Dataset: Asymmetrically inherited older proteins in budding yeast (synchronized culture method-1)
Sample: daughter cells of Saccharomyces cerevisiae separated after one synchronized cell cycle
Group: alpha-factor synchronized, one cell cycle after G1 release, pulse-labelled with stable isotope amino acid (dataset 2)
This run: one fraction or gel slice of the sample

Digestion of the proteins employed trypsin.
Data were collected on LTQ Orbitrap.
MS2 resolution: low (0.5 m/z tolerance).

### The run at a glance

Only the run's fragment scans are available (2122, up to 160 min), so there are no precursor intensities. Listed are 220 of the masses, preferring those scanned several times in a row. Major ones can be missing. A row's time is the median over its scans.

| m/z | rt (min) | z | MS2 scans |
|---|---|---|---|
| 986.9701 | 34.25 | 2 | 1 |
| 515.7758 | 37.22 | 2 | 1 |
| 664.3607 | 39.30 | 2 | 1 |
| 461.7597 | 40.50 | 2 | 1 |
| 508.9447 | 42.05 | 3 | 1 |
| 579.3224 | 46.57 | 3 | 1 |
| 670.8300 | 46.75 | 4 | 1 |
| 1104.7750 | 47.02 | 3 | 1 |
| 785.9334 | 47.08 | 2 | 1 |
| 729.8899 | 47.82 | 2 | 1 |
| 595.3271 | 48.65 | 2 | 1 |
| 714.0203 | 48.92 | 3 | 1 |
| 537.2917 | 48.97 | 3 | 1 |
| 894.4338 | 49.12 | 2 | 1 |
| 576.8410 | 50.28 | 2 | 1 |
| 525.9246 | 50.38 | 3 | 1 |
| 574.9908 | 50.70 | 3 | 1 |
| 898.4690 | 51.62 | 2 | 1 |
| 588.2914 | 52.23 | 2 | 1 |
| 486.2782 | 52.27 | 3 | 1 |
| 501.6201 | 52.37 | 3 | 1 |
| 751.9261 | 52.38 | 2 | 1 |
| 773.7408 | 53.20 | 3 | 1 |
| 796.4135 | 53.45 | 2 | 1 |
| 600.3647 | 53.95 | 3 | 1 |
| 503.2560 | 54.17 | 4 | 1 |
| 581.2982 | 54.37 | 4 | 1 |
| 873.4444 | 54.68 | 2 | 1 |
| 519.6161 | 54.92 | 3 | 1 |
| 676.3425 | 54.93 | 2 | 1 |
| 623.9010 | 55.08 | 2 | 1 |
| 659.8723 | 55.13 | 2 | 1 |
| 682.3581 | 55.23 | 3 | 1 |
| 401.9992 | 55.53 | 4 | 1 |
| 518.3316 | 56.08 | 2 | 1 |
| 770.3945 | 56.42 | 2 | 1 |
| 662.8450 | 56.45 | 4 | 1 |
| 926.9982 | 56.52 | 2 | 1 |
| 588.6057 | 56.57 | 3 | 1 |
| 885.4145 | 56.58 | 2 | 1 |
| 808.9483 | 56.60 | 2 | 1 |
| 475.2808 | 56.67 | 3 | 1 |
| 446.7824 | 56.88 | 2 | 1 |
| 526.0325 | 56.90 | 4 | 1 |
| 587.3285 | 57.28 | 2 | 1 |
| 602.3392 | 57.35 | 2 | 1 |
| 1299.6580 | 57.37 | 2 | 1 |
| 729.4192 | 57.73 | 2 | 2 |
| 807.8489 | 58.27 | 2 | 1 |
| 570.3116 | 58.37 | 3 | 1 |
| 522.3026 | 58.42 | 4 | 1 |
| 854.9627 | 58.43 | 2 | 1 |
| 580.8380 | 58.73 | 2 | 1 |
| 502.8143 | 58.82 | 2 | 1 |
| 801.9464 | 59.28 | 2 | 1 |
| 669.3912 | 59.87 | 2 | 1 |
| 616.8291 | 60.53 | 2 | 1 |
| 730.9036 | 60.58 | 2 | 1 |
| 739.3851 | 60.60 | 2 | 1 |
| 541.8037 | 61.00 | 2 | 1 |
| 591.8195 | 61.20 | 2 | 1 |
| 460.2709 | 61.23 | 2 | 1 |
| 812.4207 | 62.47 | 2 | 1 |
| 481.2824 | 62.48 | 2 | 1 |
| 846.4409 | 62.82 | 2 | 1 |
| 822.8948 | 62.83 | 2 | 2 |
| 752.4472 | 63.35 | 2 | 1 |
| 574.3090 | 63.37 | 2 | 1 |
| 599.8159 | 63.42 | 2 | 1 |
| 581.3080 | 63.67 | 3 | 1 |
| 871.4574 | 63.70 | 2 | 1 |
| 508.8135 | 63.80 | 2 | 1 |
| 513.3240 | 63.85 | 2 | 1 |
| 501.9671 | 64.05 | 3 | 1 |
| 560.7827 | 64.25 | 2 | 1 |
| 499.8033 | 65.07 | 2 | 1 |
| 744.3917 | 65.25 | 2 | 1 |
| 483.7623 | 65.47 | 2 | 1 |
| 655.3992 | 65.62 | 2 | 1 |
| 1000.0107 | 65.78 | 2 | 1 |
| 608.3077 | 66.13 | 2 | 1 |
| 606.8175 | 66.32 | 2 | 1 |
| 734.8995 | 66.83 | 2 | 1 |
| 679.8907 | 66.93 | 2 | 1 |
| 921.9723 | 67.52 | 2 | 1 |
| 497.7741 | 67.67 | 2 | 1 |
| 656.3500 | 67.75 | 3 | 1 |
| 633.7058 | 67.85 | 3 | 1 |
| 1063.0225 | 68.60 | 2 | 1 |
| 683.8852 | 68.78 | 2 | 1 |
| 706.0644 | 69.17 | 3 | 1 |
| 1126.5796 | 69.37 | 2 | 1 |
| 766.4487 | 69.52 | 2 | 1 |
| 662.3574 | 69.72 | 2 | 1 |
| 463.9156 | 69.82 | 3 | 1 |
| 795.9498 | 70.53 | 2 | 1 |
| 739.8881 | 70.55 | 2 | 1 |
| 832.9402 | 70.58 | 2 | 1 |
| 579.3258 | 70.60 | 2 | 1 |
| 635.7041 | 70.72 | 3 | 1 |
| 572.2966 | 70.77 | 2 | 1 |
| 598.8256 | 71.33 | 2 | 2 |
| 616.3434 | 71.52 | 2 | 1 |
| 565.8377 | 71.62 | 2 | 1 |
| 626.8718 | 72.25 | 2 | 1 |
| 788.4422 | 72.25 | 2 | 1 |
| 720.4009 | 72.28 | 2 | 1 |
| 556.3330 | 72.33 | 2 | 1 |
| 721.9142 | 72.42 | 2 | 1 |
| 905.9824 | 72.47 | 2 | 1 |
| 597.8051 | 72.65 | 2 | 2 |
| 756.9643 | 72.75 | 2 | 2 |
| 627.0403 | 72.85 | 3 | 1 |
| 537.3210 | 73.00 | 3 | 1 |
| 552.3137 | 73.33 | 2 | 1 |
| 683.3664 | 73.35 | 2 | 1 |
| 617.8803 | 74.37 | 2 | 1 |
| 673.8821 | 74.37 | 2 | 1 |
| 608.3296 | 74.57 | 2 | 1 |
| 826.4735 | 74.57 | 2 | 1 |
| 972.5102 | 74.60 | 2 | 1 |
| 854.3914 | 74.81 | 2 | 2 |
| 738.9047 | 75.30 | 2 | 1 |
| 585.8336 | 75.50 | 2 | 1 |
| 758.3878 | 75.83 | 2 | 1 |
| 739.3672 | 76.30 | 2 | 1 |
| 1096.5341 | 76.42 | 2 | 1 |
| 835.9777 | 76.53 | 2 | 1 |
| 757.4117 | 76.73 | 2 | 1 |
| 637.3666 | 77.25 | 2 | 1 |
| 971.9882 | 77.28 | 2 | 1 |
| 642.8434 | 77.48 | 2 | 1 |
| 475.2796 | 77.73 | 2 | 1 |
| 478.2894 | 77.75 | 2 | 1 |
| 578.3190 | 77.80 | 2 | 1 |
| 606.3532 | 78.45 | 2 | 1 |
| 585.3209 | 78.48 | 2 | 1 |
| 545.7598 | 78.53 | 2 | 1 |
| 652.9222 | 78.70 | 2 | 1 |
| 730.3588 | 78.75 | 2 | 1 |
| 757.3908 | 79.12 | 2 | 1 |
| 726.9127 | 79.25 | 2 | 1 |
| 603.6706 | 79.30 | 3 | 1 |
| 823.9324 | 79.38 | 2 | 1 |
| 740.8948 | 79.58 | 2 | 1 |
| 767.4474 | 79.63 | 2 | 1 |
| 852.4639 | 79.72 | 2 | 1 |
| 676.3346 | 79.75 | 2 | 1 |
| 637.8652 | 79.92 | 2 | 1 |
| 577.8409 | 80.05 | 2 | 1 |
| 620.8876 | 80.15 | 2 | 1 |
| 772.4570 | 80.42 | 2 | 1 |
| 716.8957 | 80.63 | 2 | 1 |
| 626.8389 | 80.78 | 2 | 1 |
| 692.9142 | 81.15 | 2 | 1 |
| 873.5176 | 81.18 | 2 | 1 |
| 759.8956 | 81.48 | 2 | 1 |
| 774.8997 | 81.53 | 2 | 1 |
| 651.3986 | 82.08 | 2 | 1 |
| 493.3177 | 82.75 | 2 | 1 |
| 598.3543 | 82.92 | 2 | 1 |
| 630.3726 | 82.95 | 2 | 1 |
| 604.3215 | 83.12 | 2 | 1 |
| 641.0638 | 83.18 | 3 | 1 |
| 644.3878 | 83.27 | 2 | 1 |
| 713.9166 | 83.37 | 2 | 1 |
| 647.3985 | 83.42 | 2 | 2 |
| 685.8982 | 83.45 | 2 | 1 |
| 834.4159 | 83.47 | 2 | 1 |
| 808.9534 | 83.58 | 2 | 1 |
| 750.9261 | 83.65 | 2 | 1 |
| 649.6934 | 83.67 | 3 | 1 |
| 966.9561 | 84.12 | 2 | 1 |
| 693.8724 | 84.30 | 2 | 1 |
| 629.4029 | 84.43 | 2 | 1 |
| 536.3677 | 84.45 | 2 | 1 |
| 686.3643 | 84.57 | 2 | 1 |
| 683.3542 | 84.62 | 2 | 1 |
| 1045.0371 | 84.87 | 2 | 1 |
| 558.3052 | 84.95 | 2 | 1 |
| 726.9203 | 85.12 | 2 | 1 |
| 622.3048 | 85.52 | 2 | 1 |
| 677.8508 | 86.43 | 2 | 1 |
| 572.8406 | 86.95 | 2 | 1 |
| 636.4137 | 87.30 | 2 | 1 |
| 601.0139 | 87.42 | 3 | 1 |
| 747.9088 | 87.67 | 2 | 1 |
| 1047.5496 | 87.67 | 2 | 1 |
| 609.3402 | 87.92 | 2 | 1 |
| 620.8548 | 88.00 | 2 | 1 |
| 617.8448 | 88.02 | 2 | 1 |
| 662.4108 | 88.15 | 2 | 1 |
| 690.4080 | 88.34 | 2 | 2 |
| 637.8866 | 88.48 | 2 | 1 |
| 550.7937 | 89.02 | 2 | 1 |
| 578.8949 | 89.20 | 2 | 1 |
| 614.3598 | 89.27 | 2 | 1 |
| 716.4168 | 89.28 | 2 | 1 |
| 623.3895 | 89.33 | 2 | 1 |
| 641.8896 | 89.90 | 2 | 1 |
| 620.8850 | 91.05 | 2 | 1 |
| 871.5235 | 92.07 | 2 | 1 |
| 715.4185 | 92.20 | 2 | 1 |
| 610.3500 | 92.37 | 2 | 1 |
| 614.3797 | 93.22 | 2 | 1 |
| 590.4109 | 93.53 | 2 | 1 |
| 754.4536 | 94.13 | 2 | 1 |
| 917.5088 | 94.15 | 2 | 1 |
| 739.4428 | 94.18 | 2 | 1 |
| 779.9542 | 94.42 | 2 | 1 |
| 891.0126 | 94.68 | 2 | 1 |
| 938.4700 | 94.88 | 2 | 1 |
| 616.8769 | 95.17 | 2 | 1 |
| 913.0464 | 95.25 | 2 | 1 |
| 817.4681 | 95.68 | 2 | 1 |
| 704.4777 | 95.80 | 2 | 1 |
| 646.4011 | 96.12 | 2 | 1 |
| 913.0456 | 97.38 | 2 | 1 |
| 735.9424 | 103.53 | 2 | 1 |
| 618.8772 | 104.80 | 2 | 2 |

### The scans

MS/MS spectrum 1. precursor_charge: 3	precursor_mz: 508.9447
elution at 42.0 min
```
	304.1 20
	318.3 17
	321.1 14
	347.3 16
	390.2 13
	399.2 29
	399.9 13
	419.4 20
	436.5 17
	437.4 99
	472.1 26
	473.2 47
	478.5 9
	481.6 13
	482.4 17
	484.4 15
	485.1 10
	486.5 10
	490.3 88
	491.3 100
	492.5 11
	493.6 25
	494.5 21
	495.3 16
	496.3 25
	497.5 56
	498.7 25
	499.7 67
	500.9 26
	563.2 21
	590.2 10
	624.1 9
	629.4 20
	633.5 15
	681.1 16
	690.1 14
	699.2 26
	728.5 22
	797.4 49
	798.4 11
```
Ions assigned:
ion	m/z
y3	347.3
y5	563.2
y7	797.4
y7^2+	399.2
y12^2+	699.2
b5	629.4
b6	728.5
b11^2+	633.5
b12-18^2+	681.1
b12^2+ or y12-18^2+	690.1
y7 isotope	798.4
Ranked matches:
1. KPQQFVPHSESIK (confidence 99%)
Protein: Inositol hexakisphosphate kinase 1 (KCS1, Q12494)

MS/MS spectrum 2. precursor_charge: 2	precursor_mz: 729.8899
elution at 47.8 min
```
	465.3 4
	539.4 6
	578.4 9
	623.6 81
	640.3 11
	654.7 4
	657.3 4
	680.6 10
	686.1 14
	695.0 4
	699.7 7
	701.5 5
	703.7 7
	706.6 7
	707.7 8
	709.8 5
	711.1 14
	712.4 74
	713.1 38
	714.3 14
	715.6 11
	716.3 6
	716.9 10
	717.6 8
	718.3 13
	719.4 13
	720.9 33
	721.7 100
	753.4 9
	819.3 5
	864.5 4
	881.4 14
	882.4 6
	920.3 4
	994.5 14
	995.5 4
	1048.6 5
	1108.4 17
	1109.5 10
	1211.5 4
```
Ions assigned:
ion	m/z
y5	539.4
y6	640.3
y7	753.4
y8	881.4
y9	994.5
y11^2+	623.6
y12^2+	680.6
b5	578.4
b7	819.3
b10	1048.6
b11	1211.5
y8-17	864.5
p-18^2+	720.9
y8 isotope	882.4
y9 isotope	995.5
Ranked matches:
1. VNHNIQITGAYTK (confidence 99%)
Protein: Protein SPA2 (SPA2, P23201)

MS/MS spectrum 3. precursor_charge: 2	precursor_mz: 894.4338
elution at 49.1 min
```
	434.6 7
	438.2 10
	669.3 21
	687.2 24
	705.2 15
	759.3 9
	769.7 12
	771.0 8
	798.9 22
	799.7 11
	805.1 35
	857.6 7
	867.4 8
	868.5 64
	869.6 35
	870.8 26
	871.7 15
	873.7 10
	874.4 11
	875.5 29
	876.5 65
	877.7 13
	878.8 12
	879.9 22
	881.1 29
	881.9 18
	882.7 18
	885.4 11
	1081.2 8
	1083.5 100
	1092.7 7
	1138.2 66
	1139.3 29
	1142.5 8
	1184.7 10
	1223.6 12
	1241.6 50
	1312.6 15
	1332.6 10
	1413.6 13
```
Ions assigned:
ion	m/z
y3	438.2
y10	1083.5
y11	1184.7
y12	1241.6
y13	1312.6
y14	1413.6
b8	705.2
y12-18	1223.6
b8-18	687.2
b15-18	1332.6
p-18^2+	885.4
Ranked matches:
1. SSTVTAGTPSSSSSIQYK (confidence 90%)
Protein: Serine/threonine-protein kinase KIC1 (KIC1, P38692)

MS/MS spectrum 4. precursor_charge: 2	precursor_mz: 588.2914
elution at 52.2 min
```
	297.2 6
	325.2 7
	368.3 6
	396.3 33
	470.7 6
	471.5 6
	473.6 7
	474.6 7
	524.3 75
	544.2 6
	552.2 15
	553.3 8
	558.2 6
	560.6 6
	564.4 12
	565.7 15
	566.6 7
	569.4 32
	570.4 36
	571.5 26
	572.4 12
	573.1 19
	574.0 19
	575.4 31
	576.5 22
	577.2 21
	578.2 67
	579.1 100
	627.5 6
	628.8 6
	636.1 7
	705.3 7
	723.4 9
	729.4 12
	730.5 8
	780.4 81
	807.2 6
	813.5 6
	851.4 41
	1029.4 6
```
Ions assigned:
ion	m/z
y5	723.4
y6	780.4
y7	851.4
y9^2+	524.3
b4	325.2
b5	396.3
b10	1029.4
y5-18	705.3
a4	297.2
a5	368.3
p-18^2+	579.1
Ranked matches:
1. AGPVAGSYYYK (confidence 99%)
Protein: Protein CBP3, mitochondrial (CBP3, P21560)

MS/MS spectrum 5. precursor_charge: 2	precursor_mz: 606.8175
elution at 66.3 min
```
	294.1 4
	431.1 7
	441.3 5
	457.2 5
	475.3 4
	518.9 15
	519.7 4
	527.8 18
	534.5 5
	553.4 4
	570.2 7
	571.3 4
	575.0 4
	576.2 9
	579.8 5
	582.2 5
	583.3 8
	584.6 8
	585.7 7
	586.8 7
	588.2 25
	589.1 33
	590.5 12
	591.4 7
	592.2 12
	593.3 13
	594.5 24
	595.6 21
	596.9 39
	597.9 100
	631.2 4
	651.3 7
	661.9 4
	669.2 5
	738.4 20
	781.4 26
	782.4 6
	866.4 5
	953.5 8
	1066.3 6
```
Ions assigned:
ion	m/z
y2	294.1
y3	441.3
y5	651.3
y6	738.4
y7	866.4
y8	953.5
y9^2+	527.8
b5	475.3
b10	1066.3
y9-18^2+	518.9
b5-18	457.2
a7	631.2
p-18^2+	597.9
Ranked matches:
1. SATSQSPIFFK (confidence 99%)
Protein: U3 small nucleolar RNA-associated protein 10 (UTP10, P42945)

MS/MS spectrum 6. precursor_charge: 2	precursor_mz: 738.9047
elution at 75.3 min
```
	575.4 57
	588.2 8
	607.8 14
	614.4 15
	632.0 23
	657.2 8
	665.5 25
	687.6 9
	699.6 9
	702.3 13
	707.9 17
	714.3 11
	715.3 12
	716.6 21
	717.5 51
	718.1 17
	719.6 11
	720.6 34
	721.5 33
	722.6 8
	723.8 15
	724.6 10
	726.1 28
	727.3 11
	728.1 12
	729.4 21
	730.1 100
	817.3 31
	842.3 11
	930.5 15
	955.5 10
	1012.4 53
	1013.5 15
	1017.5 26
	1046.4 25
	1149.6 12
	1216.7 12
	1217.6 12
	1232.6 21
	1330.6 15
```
Ions assigned:
ion	m/z
y5	588.2
y7	817.3
y8	930.5
y9	1017.5
y11	1232.6
y12^2+	665.5
b12	1330.6
p-18^2+	730.1
Ranked matches:
1. FPSQSITQTLINK (confidence 99%)
Protein: Chromatin structure-remodeling complex protein RSC3 (RSC3, Q06639)

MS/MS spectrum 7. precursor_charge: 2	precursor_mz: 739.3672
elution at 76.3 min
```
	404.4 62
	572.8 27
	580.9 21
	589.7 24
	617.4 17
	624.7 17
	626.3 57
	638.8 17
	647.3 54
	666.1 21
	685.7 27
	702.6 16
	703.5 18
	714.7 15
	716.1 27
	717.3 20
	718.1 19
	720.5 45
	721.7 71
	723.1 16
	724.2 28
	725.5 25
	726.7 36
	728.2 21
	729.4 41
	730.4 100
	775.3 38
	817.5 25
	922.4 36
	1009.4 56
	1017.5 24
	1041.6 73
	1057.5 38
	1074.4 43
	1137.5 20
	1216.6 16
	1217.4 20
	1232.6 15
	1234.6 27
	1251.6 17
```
Ions assigned:
ion	m/z
y3	404.4
y5	647.3
y6	775.3
y7	922.4
y8	1009.4
y9	1137.5
y10	1251.6
y10^2+	626.3
b6	703.5
b9	1074.4
b10	1234.6
y10-18^2+	617.4
b9-17	1057.5
b10-18	1216.6
p-18^2+	730.4
Ranked matches:
1. LLNQSFQGWC(cam)PK (confidence 99%)
Protein: ATP-dependent RNA helicase DBP6 (DBP6, P53734)

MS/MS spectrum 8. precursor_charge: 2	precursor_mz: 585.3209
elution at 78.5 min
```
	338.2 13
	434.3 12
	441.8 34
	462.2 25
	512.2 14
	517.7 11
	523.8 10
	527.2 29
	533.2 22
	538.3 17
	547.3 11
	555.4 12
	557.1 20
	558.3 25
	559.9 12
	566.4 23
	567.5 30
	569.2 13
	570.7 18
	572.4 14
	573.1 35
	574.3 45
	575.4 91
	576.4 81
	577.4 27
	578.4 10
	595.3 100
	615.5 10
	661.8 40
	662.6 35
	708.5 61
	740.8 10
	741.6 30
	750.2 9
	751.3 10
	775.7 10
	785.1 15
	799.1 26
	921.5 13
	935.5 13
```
Ions assigned:
ion	m/z
y2	338.2
y4	538.3
y5	595.3
y6	708.5
y8	935.5
b4	462.2
b5	575.4
b5-17	558.3
a4	434.3
a5	547.3
Ranked matches:
1. FSNLLGTVYR (confidence 99%)
Protein: Periodic tryptophan protein 2 (PWP2, P25635)

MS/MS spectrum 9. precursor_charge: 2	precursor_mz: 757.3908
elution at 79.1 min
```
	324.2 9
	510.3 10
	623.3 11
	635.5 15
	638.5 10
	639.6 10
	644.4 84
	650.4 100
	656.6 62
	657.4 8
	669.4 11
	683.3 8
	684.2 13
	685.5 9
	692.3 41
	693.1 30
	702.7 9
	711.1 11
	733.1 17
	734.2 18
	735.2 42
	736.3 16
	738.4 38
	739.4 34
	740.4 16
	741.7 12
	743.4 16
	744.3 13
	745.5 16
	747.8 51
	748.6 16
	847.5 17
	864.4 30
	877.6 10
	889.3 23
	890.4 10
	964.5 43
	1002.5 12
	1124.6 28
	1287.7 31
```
Ions assigned:
ion	m/z
y6	650.4
y8	877.6
y9	964.5
y10	1124.6
y11	1287.7
y11^2+	644.4
b7	864.4
y7-18	745.5
y11-18^2+	635.5
b7-17	847.5
Ranked matches:
1. LIYC(cam)SNLPFSTAK (confidence 90%)
Protein: Serine/arginine (SR)-type shuttling mRNA binding protein HRB1 (HRB1, P38922)

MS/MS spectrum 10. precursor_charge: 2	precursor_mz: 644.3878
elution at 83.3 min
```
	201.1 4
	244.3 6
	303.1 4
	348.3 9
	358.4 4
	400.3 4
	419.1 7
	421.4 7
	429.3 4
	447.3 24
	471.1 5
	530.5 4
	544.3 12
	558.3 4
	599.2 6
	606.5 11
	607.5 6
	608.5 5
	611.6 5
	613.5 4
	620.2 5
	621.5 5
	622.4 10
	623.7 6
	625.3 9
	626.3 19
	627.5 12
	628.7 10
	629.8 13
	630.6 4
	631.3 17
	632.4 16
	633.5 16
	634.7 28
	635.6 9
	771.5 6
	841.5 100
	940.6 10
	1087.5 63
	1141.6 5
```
Ions assigned:
ion	m/z
y6	530.5
y7	631.3
y9	841.5
y9^2+	421.4
y10	940.6
y11	1087.5
b2	201.1
b3	348.3
b4	447.3
b5	544.3
b12	1141.6
b4-18	429.3
a4	419.1
Ranked matches:
1. TVFVPLTVGGGIK (confidence 99%)
Protein: Imidazole glycerol phosphate synthase hisHF (HIS7, P33734)

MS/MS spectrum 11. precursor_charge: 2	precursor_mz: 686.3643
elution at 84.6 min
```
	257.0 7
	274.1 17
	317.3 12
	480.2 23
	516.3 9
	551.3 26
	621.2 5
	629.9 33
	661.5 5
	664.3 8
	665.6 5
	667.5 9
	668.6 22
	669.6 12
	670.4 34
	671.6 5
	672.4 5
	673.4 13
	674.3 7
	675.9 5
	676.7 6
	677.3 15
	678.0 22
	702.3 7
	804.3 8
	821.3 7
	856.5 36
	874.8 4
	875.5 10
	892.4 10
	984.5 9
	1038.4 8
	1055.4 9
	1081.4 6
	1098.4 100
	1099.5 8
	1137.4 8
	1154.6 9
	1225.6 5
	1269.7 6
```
Ions assigned:
ion	m/z
y6	670.4
y7	856.5
y8	984.5
y9	1098.4
y10^2+	629.9
b2	274.1
b4	516.3
b5	702.3
b2-17	257.0
p-18^2+	677.3
y6 isotope	671.6
y9 isotope	1099.5
Ranked matches:
1. IC(cam)NQWLAYVAK(+6) (confidence 99%)
Protein: Pescadillo homolog (NOP7, P53261)

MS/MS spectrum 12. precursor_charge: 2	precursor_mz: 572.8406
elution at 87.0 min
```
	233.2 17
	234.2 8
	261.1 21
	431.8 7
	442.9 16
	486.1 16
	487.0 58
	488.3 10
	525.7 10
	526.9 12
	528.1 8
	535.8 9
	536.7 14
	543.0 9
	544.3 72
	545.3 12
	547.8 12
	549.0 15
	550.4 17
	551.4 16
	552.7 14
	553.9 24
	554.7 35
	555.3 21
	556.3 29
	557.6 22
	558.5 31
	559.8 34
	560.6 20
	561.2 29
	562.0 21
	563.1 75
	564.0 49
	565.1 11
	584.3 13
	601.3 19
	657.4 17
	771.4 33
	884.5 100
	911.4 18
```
Ions assigned:
ion	m/z
y5	544.3
y6	657.4
y7	771.4
y8	884.5
y8^2+	442.9
b2	261.1
b4	488.3
b5	601.3
b8	911.4
b5-17	584.3
a2	233.2
y5 isotope	545.3
Ranked matches:
1. FILNLPNVSK (confidence 99%)
Protein: Non-SCF-type F-box protein ROY1 (ROY1, Q04847)

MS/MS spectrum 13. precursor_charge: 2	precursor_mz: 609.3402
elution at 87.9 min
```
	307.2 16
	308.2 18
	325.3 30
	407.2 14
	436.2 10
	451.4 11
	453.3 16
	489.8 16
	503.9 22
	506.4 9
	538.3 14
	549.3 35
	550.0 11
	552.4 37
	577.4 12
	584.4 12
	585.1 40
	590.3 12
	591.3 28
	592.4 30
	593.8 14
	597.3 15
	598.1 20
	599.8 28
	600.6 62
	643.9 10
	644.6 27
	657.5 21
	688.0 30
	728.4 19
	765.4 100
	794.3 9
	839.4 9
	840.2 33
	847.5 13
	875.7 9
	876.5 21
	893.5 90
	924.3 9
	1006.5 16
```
Ions assigned:
ion	m/z
y3	407.2
y4	506.4
y5	577.4
y7	765.4
y8	893.5
y9	1006.5
y9^2+	503.9
y10^2+	552.4
b3	325.3
b4	453.3
b3-18	307.2
b3-17	308.2
b4-17	436.2
p-18^2+	600.6
Ranked matches:
1. NPIQGMAVIFK (confidence 99%)
Protein: Mitochondrial oxaloacetate transport protein (OAC1, P32332)

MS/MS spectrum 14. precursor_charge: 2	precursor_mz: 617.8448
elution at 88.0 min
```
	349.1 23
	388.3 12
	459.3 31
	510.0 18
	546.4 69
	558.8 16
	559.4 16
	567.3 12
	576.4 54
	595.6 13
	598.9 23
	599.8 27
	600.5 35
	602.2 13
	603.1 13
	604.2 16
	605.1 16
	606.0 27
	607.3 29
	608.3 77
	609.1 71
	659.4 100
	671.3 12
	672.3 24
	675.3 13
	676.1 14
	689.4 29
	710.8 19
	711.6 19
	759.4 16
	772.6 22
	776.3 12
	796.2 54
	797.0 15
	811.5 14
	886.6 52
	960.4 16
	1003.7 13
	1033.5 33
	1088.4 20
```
Ions assigned:
ion	m/z
y3	388.3
y4	459.3
y5	546.4
y6	659.4
y7	772.6
y8	886.6
y9	1033.5
b3	349.1
b5	576.4
b6	689.4
b7	776.3
b9	960.4
b10	1088.4
b6-18	671.3
b6-17	672.3
b7-17	759.4
Ranked matches:
1. NSFNILSAIQK (confidence 99%)
Protein: ATP-dependent RNA helicase DBP5 (DBP5, P20449)

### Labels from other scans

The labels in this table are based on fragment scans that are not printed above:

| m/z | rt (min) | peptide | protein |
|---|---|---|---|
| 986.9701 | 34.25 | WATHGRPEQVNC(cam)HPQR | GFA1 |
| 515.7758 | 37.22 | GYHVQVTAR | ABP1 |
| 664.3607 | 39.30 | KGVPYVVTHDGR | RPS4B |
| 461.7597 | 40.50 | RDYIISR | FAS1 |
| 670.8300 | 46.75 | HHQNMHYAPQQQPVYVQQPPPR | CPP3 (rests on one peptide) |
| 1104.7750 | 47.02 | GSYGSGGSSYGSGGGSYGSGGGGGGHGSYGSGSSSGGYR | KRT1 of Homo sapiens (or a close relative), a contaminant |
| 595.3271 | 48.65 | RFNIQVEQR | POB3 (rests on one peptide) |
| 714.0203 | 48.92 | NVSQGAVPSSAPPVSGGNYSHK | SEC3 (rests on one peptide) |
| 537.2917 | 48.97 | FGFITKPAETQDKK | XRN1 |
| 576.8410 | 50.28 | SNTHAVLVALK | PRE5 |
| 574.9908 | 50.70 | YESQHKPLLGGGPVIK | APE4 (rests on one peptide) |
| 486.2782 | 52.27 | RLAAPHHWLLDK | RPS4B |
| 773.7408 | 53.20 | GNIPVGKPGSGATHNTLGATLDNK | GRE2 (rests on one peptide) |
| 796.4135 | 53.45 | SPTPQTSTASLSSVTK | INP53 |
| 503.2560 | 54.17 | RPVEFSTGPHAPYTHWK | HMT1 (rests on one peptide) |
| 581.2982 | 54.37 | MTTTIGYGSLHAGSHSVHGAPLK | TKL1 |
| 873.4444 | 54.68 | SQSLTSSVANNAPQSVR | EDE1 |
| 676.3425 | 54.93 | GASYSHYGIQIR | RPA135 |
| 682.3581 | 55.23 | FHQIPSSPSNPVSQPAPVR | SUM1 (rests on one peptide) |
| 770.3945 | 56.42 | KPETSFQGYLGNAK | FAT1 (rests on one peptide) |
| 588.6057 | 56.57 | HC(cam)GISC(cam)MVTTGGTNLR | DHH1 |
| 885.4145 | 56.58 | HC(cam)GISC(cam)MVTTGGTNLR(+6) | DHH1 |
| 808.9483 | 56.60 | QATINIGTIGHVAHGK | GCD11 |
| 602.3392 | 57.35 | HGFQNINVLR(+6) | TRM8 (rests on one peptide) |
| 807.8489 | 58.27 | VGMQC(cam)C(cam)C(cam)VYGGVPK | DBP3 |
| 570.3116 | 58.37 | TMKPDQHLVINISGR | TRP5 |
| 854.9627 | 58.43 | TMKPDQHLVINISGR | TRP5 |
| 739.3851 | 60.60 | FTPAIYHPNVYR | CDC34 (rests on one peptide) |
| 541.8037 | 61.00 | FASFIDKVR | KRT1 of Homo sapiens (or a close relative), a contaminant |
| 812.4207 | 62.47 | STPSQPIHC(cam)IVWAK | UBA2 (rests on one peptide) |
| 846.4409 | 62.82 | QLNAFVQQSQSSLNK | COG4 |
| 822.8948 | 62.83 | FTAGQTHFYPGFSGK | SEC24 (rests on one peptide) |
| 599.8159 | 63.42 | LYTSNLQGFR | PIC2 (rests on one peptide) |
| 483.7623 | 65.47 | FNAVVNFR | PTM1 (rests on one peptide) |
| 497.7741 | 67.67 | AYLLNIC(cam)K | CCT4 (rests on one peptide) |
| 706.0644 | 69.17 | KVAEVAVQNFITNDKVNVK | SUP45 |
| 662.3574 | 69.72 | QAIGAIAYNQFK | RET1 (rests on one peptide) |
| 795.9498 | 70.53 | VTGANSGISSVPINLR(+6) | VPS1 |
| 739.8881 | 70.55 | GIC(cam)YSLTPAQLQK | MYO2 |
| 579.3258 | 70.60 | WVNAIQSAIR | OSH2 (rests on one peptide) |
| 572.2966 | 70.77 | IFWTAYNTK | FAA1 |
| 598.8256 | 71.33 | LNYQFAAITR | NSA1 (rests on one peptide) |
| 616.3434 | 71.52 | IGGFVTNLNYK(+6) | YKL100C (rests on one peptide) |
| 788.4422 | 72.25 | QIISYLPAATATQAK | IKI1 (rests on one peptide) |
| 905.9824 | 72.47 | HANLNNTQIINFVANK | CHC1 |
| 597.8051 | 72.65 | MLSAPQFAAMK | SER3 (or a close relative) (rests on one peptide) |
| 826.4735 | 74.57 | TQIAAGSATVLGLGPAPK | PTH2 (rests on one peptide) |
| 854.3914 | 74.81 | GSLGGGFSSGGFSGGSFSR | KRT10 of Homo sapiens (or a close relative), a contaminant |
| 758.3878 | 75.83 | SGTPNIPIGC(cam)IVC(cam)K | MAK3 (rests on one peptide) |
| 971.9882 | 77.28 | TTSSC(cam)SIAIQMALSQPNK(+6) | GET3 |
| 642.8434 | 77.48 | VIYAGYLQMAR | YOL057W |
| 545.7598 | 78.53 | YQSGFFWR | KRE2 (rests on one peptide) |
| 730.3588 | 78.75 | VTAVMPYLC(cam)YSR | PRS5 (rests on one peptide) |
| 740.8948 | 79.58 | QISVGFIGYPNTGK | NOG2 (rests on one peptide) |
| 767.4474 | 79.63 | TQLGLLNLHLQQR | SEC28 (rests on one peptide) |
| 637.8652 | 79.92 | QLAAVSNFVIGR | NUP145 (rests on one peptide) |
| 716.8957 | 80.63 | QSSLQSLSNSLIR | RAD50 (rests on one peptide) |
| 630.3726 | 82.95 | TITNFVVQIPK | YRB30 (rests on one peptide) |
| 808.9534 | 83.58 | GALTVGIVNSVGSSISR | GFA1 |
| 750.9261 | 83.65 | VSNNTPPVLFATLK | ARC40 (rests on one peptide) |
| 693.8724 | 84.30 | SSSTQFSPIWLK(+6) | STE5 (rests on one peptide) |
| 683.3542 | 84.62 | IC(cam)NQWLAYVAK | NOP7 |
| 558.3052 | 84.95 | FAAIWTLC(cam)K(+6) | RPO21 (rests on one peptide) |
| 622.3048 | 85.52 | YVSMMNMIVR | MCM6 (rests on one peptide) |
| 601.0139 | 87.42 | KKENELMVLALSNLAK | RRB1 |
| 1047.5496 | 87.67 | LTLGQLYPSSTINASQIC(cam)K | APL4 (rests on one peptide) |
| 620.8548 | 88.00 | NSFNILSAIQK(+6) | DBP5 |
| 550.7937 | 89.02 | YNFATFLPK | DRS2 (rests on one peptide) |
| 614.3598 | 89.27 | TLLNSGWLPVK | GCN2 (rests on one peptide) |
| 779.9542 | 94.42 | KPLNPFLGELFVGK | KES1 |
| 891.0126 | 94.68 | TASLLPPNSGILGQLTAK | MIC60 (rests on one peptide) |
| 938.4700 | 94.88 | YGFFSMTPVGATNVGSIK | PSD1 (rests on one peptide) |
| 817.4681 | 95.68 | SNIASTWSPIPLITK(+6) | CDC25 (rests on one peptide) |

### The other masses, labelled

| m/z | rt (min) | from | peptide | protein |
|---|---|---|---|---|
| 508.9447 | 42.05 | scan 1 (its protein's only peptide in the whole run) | KPQQFVPHSESIK | KCS1 (rests on one peptide) |
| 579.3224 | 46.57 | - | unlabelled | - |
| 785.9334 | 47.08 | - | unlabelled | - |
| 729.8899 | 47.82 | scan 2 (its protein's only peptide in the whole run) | VNHNIQITGAYTK | SPA2 (rests on one peptide) |
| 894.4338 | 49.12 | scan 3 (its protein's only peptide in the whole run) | SSTVTAGTPSSSSSIQYK | KIC1 (rests on one peptide) |
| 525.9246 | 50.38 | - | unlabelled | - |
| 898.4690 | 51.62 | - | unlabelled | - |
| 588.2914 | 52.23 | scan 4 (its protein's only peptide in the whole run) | AGPVAGSYYYK | CBP3 (rests on one peptide) |
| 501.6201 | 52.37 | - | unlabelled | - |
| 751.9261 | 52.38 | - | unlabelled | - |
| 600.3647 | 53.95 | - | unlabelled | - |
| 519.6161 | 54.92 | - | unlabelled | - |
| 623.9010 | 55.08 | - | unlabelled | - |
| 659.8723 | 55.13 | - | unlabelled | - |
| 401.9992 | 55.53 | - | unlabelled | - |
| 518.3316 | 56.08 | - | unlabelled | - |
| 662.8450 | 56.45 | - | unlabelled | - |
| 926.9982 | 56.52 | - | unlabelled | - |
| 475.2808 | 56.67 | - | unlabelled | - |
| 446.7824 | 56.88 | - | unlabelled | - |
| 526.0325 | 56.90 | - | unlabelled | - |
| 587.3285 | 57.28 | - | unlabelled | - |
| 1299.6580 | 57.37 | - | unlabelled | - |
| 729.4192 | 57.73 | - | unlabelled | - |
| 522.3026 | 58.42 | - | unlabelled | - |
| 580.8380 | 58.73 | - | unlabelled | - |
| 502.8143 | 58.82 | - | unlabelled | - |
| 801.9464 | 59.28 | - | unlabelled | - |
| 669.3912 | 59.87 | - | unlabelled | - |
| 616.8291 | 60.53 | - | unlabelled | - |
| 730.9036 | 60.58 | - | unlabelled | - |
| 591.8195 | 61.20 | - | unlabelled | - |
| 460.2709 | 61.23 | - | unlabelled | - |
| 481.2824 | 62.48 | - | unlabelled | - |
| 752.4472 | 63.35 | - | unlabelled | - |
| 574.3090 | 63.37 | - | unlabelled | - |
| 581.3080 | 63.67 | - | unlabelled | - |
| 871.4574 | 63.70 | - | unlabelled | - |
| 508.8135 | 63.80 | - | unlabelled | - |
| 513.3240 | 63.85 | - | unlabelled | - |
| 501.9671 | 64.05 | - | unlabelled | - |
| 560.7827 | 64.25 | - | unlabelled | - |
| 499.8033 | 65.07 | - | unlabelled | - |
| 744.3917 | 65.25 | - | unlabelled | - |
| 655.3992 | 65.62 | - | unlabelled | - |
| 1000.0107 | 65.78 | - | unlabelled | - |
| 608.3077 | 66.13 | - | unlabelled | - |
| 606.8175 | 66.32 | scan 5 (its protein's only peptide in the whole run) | SATSQSPIFFK | UTP10 (rests on one peptide) |
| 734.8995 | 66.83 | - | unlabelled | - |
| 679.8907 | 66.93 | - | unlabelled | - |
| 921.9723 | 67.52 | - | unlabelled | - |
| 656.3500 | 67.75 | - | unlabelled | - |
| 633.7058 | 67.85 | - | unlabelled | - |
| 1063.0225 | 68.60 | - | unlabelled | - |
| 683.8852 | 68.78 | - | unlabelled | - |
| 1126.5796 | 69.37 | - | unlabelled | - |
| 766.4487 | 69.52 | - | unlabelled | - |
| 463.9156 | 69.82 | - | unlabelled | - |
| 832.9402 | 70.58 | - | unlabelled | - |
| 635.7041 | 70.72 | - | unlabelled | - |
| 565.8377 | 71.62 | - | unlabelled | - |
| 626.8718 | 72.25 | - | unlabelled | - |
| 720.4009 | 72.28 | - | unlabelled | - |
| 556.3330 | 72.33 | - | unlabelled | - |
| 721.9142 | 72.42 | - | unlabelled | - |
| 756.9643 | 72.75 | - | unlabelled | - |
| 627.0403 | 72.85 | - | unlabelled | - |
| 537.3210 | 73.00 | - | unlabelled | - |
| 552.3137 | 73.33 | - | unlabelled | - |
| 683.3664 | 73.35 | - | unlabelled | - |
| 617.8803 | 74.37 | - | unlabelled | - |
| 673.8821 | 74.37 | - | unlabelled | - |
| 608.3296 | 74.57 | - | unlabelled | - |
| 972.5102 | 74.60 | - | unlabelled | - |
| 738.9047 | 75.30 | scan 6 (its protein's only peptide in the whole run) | FPSQSITQTLINK | RSC3 (rests on one peptide) |
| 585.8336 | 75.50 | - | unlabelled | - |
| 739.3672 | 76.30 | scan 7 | LLNQSFQGWC(cam)PK | DBP6 |
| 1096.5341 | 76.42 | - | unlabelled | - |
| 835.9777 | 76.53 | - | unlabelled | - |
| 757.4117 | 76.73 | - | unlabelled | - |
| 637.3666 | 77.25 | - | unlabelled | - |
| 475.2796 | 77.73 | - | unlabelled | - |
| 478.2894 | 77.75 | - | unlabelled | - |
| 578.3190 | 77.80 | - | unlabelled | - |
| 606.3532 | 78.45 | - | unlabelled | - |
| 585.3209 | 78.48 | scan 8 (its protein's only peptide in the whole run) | FSNLLGTVYR | PWP2 (rests on one peptide) |
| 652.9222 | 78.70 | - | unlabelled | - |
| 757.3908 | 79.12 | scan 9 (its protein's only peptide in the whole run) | LIYC(cam)SNLPFSTAK | HRB1 (rests on one peptide) |
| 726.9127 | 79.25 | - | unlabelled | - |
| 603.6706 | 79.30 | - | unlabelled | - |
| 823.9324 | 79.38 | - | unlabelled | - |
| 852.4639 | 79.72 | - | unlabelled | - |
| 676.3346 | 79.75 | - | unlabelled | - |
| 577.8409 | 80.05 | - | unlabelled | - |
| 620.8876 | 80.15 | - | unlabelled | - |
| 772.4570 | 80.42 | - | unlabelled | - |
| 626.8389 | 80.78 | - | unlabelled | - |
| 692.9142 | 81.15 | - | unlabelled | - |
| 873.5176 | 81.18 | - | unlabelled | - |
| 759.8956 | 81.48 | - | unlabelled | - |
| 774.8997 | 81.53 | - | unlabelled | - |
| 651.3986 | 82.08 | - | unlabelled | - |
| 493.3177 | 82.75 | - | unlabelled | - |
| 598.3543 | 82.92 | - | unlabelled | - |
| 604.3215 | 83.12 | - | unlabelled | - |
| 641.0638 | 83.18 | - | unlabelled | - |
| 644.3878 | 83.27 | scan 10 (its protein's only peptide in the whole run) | TVFVPLTVGGGIK | HIS7 (rests on one peptide) |
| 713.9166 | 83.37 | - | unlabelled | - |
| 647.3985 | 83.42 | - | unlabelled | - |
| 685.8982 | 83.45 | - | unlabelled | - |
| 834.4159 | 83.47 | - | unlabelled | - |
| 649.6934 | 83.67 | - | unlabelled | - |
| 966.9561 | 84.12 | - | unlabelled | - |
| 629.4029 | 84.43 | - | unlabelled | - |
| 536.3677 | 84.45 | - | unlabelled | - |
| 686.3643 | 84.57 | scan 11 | IC(cam)NQWLAYVAK(+6) | NOP7 |
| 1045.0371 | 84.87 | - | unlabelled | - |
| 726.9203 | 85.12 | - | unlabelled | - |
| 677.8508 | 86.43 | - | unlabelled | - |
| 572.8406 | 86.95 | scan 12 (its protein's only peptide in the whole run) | FILNLPNVSK | ROY1 (rests on one peptide) |
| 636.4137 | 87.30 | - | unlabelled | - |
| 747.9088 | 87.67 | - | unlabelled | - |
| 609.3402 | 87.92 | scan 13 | NPIQGMAVIFK | OAC1 |
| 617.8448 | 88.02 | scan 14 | NSFNILSAIQK | DBP5 |
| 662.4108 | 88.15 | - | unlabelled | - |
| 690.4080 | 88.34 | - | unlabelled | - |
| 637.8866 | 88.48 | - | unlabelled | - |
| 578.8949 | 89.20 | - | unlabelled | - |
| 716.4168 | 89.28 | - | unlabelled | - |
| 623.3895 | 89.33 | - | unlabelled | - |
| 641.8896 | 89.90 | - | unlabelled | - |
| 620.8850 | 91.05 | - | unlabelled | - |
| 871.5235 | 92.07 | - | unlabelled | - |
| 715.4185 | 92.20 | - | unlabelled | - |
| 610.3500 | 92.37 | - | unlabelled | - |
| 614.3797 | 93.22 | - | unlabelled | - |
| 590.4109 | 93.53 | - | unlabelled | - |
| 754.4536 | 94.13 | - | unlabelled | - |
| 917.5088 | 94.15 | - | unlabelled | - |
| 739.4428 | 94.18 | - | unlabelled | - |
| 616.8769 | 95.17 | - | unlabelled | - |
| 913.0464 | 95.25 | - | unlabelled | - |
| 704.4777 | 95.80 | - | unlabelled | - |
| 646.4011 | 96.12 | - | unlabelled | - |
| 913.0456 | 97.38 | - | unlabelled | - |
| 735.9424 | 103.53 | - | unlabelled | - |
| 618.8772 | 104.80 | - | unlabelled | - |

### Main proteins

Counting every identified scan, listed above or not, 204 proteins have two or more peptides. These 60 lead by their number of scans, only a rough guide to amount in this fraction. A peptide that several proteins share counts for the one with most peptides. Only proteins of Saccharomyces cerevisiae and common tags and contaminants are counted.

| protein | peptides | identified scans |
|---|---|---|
| Fructose-bisphosphate aldolase (FBA1, P14540) | 4 | 48 |
| Glyceraldehyde-3-phosphate dehydrogenase 3 (TDH3, P00359) (or a close relative) | 2 | 42 |
| Alcohol dehydrogenase 1 (ADH1, P00330) | 2 | 37 |
| Triosephosphate isomerase (TPI1, P00942) | 2 | 26 |
| Large ribosomal subunit protein eL43A (RPL43A, P0CX25) | 2 | 23 |
| Fatty acid synthase subunit alpha (FAS2, P19097) | 7 | 9 |
| Fatty acid synthase subunit beta (FAS1, P07149) | 7 | 9 |
| Large ribosomal subunit protein uL11A (RPL12A, P0CX53) | 4 | 9 |
| Keratin, type II cytoskeletal 1 (KRT1, P04264, Homo sapiens), a common contaminant | 7 | 8 |
| Acetyl-CoA carboxylase (ACC1, Q00955) | 6 | 7 |
| Enolase 2 (ENO2, P00925) | 3 | 7 |
| Pentafunctional AROM polypeptide (ARO1, P08566) | 6 | 6 |
| Protein SCP160 (SCP160, P06105) | 6 | 6 |
| Pyruvate decarboxylase isozyme 1 (PDC1, P06169) | 4 | 6 |
| Pyruvate kinase 1 (CDC19, P00549) | 3 | 6 |
| Isoleucine--tRNA ligase, cytoplasmic (ILS1, P09436) | 3 | 6 |
| Small ribosomal subunit protein uS2B (RPS0B, P46654) (or a close relative) | 2 | 6 |
| Large ribosomal subunit protein eL8A (RPL8A, P17076) | 4 | 5 |
| EH domain-containing and endocytosis protein 1 (EDE1, P34216) | 4 | 5 |
| Large ribosomal subunit protein uL4B (RPL4B, P49626) | 3 | 5 |
| Elongation factor 3A (YEF3, P16521) | 3 | 5 |
| Putative proline--tRNA ligase YHR020W (YHR020W, P38708) | 3 | 5 |
| Small ribosomal subunit protein uS15 (RPS13, P05756) | 3 | 5 |
| Polyadenylate-binding protein, cytoplasmic and nuclear (PAB1, P04147) | 3 | 5 |
| Import motor subunit, mitochondrial (SSC1, P0CS90) | 3 | 5 |
| Keratin, type I cytoskeletal 10 (KRT10, P13645, Homo sapiens), a common contaminant | 3 | 5 |
| Mannose-1-phosphate guanyltransferase (PSA1, P41940) | 2 | 5 |
| Serine--tRNA ligase, cytoplasmic (SES1, P07284) | 2 | 5 |
| ATP-dependent RNA helicase SUB2 (SUB2, Q07478) | 4 | 4 |
| Nucleoporin NSP1 (NSP1, P14907) | 4 | 4 |
| Nucleoporin NUP2 (NUP2, P32499) | 4 | 4 |
| 5-methyltetrahydropteroyltriglutamate--homocysteine methyltransferase (MET6, P05694) | 4 | 4 |
| Glutamate--tRNA ligase, cytoplasmic (GUS1, P46655) | 4 | 4 |
| Cell division control protein 48 (CDC48, P25694) | 4 | 4 |
| Oxysterol-binding protein homolog 4 (KES1, P35844) | 3 | 4 |
| Small ribosomal subunit protein uS17A (RPS11A, P0CX47) | 3 | 4 |
| Pescadillo homolog (NOP7, P53261) | 3 | 4 |
| Transcriptional modulator WTM1 (WTM1, Q12363) | 3 | 4 |
| Clathrin heavy chain (CHC1, P22137) | 3 | 4 |
| Tryptophan synthase (TRP5, P00931) | 3 | 4 |
| Small ribosomal subunit protein eS4B (RPS4B, P0CX36) | 3 | 4 |
| Magnesium-activated aldehyde dehydrogenase, cytosolic (ALD6, P54115) | 3 | 4 |
| Glutamine--fructose-6-phosphate aminotransferase [isomerizing] (GFA1, P14742) | 3 | 4 |
| DnaJ homolog 1, mitochondrial (MDJ1, P35191) | 3 | 4 |
| ATP-dependent RNA helicase DHH1 (DHH1, P39517) | 2 | 4 |
| Glycine--tRNA ligase 1, mitochondrial (GRS1, P38088) | 2 | 4 |
| Phosphoglycerate mutase 1 (GPM1, P00950) | 2 | 4 |
| Bifunctional purine biosynthetic protein ADE5,7 (ADE57, P07244) | 2 | 4 |
| Small ribosomal subunit protein uS13A (RPS18A, P0CX55) | 2 | 4 |
| Branched-chain-amino-acid aminotransferase, mitochondrial (BAT1, P38891) | 2 | 4 |
| Cystathionine beta-synthase (CYS4, P32582) | 3 | 3 |
| Actin-binding protein (ABP1, P15891) | 3 | 3 |
| Nuclear segregation protein BFR1 (BFR1, P38934) | 3 | 3 |
| eIF-2-alpha kinase activator GCN1 (GCN1, P33892) | 3 | 3 |
| Long-chain-fatty-acid--CoA ligase 1 (FAA1, P30624) | 3 | 3 |
| Protein transport protein SEC31 (SEC31, P38968) | 3 | 3 |
| NET1-associated nuclear protein 1 (NAN1, Q02931) | 3 | 3 |
| Nucleolar protein NET1 (NET1, P47035) | 3 | 3 |
| Large ribosomal subunit protein uL24B (RPL26B, P53221) | 3 | 3 |
| Protein transport protein SEC23 (SEC23, P15303) | 3 | 3 |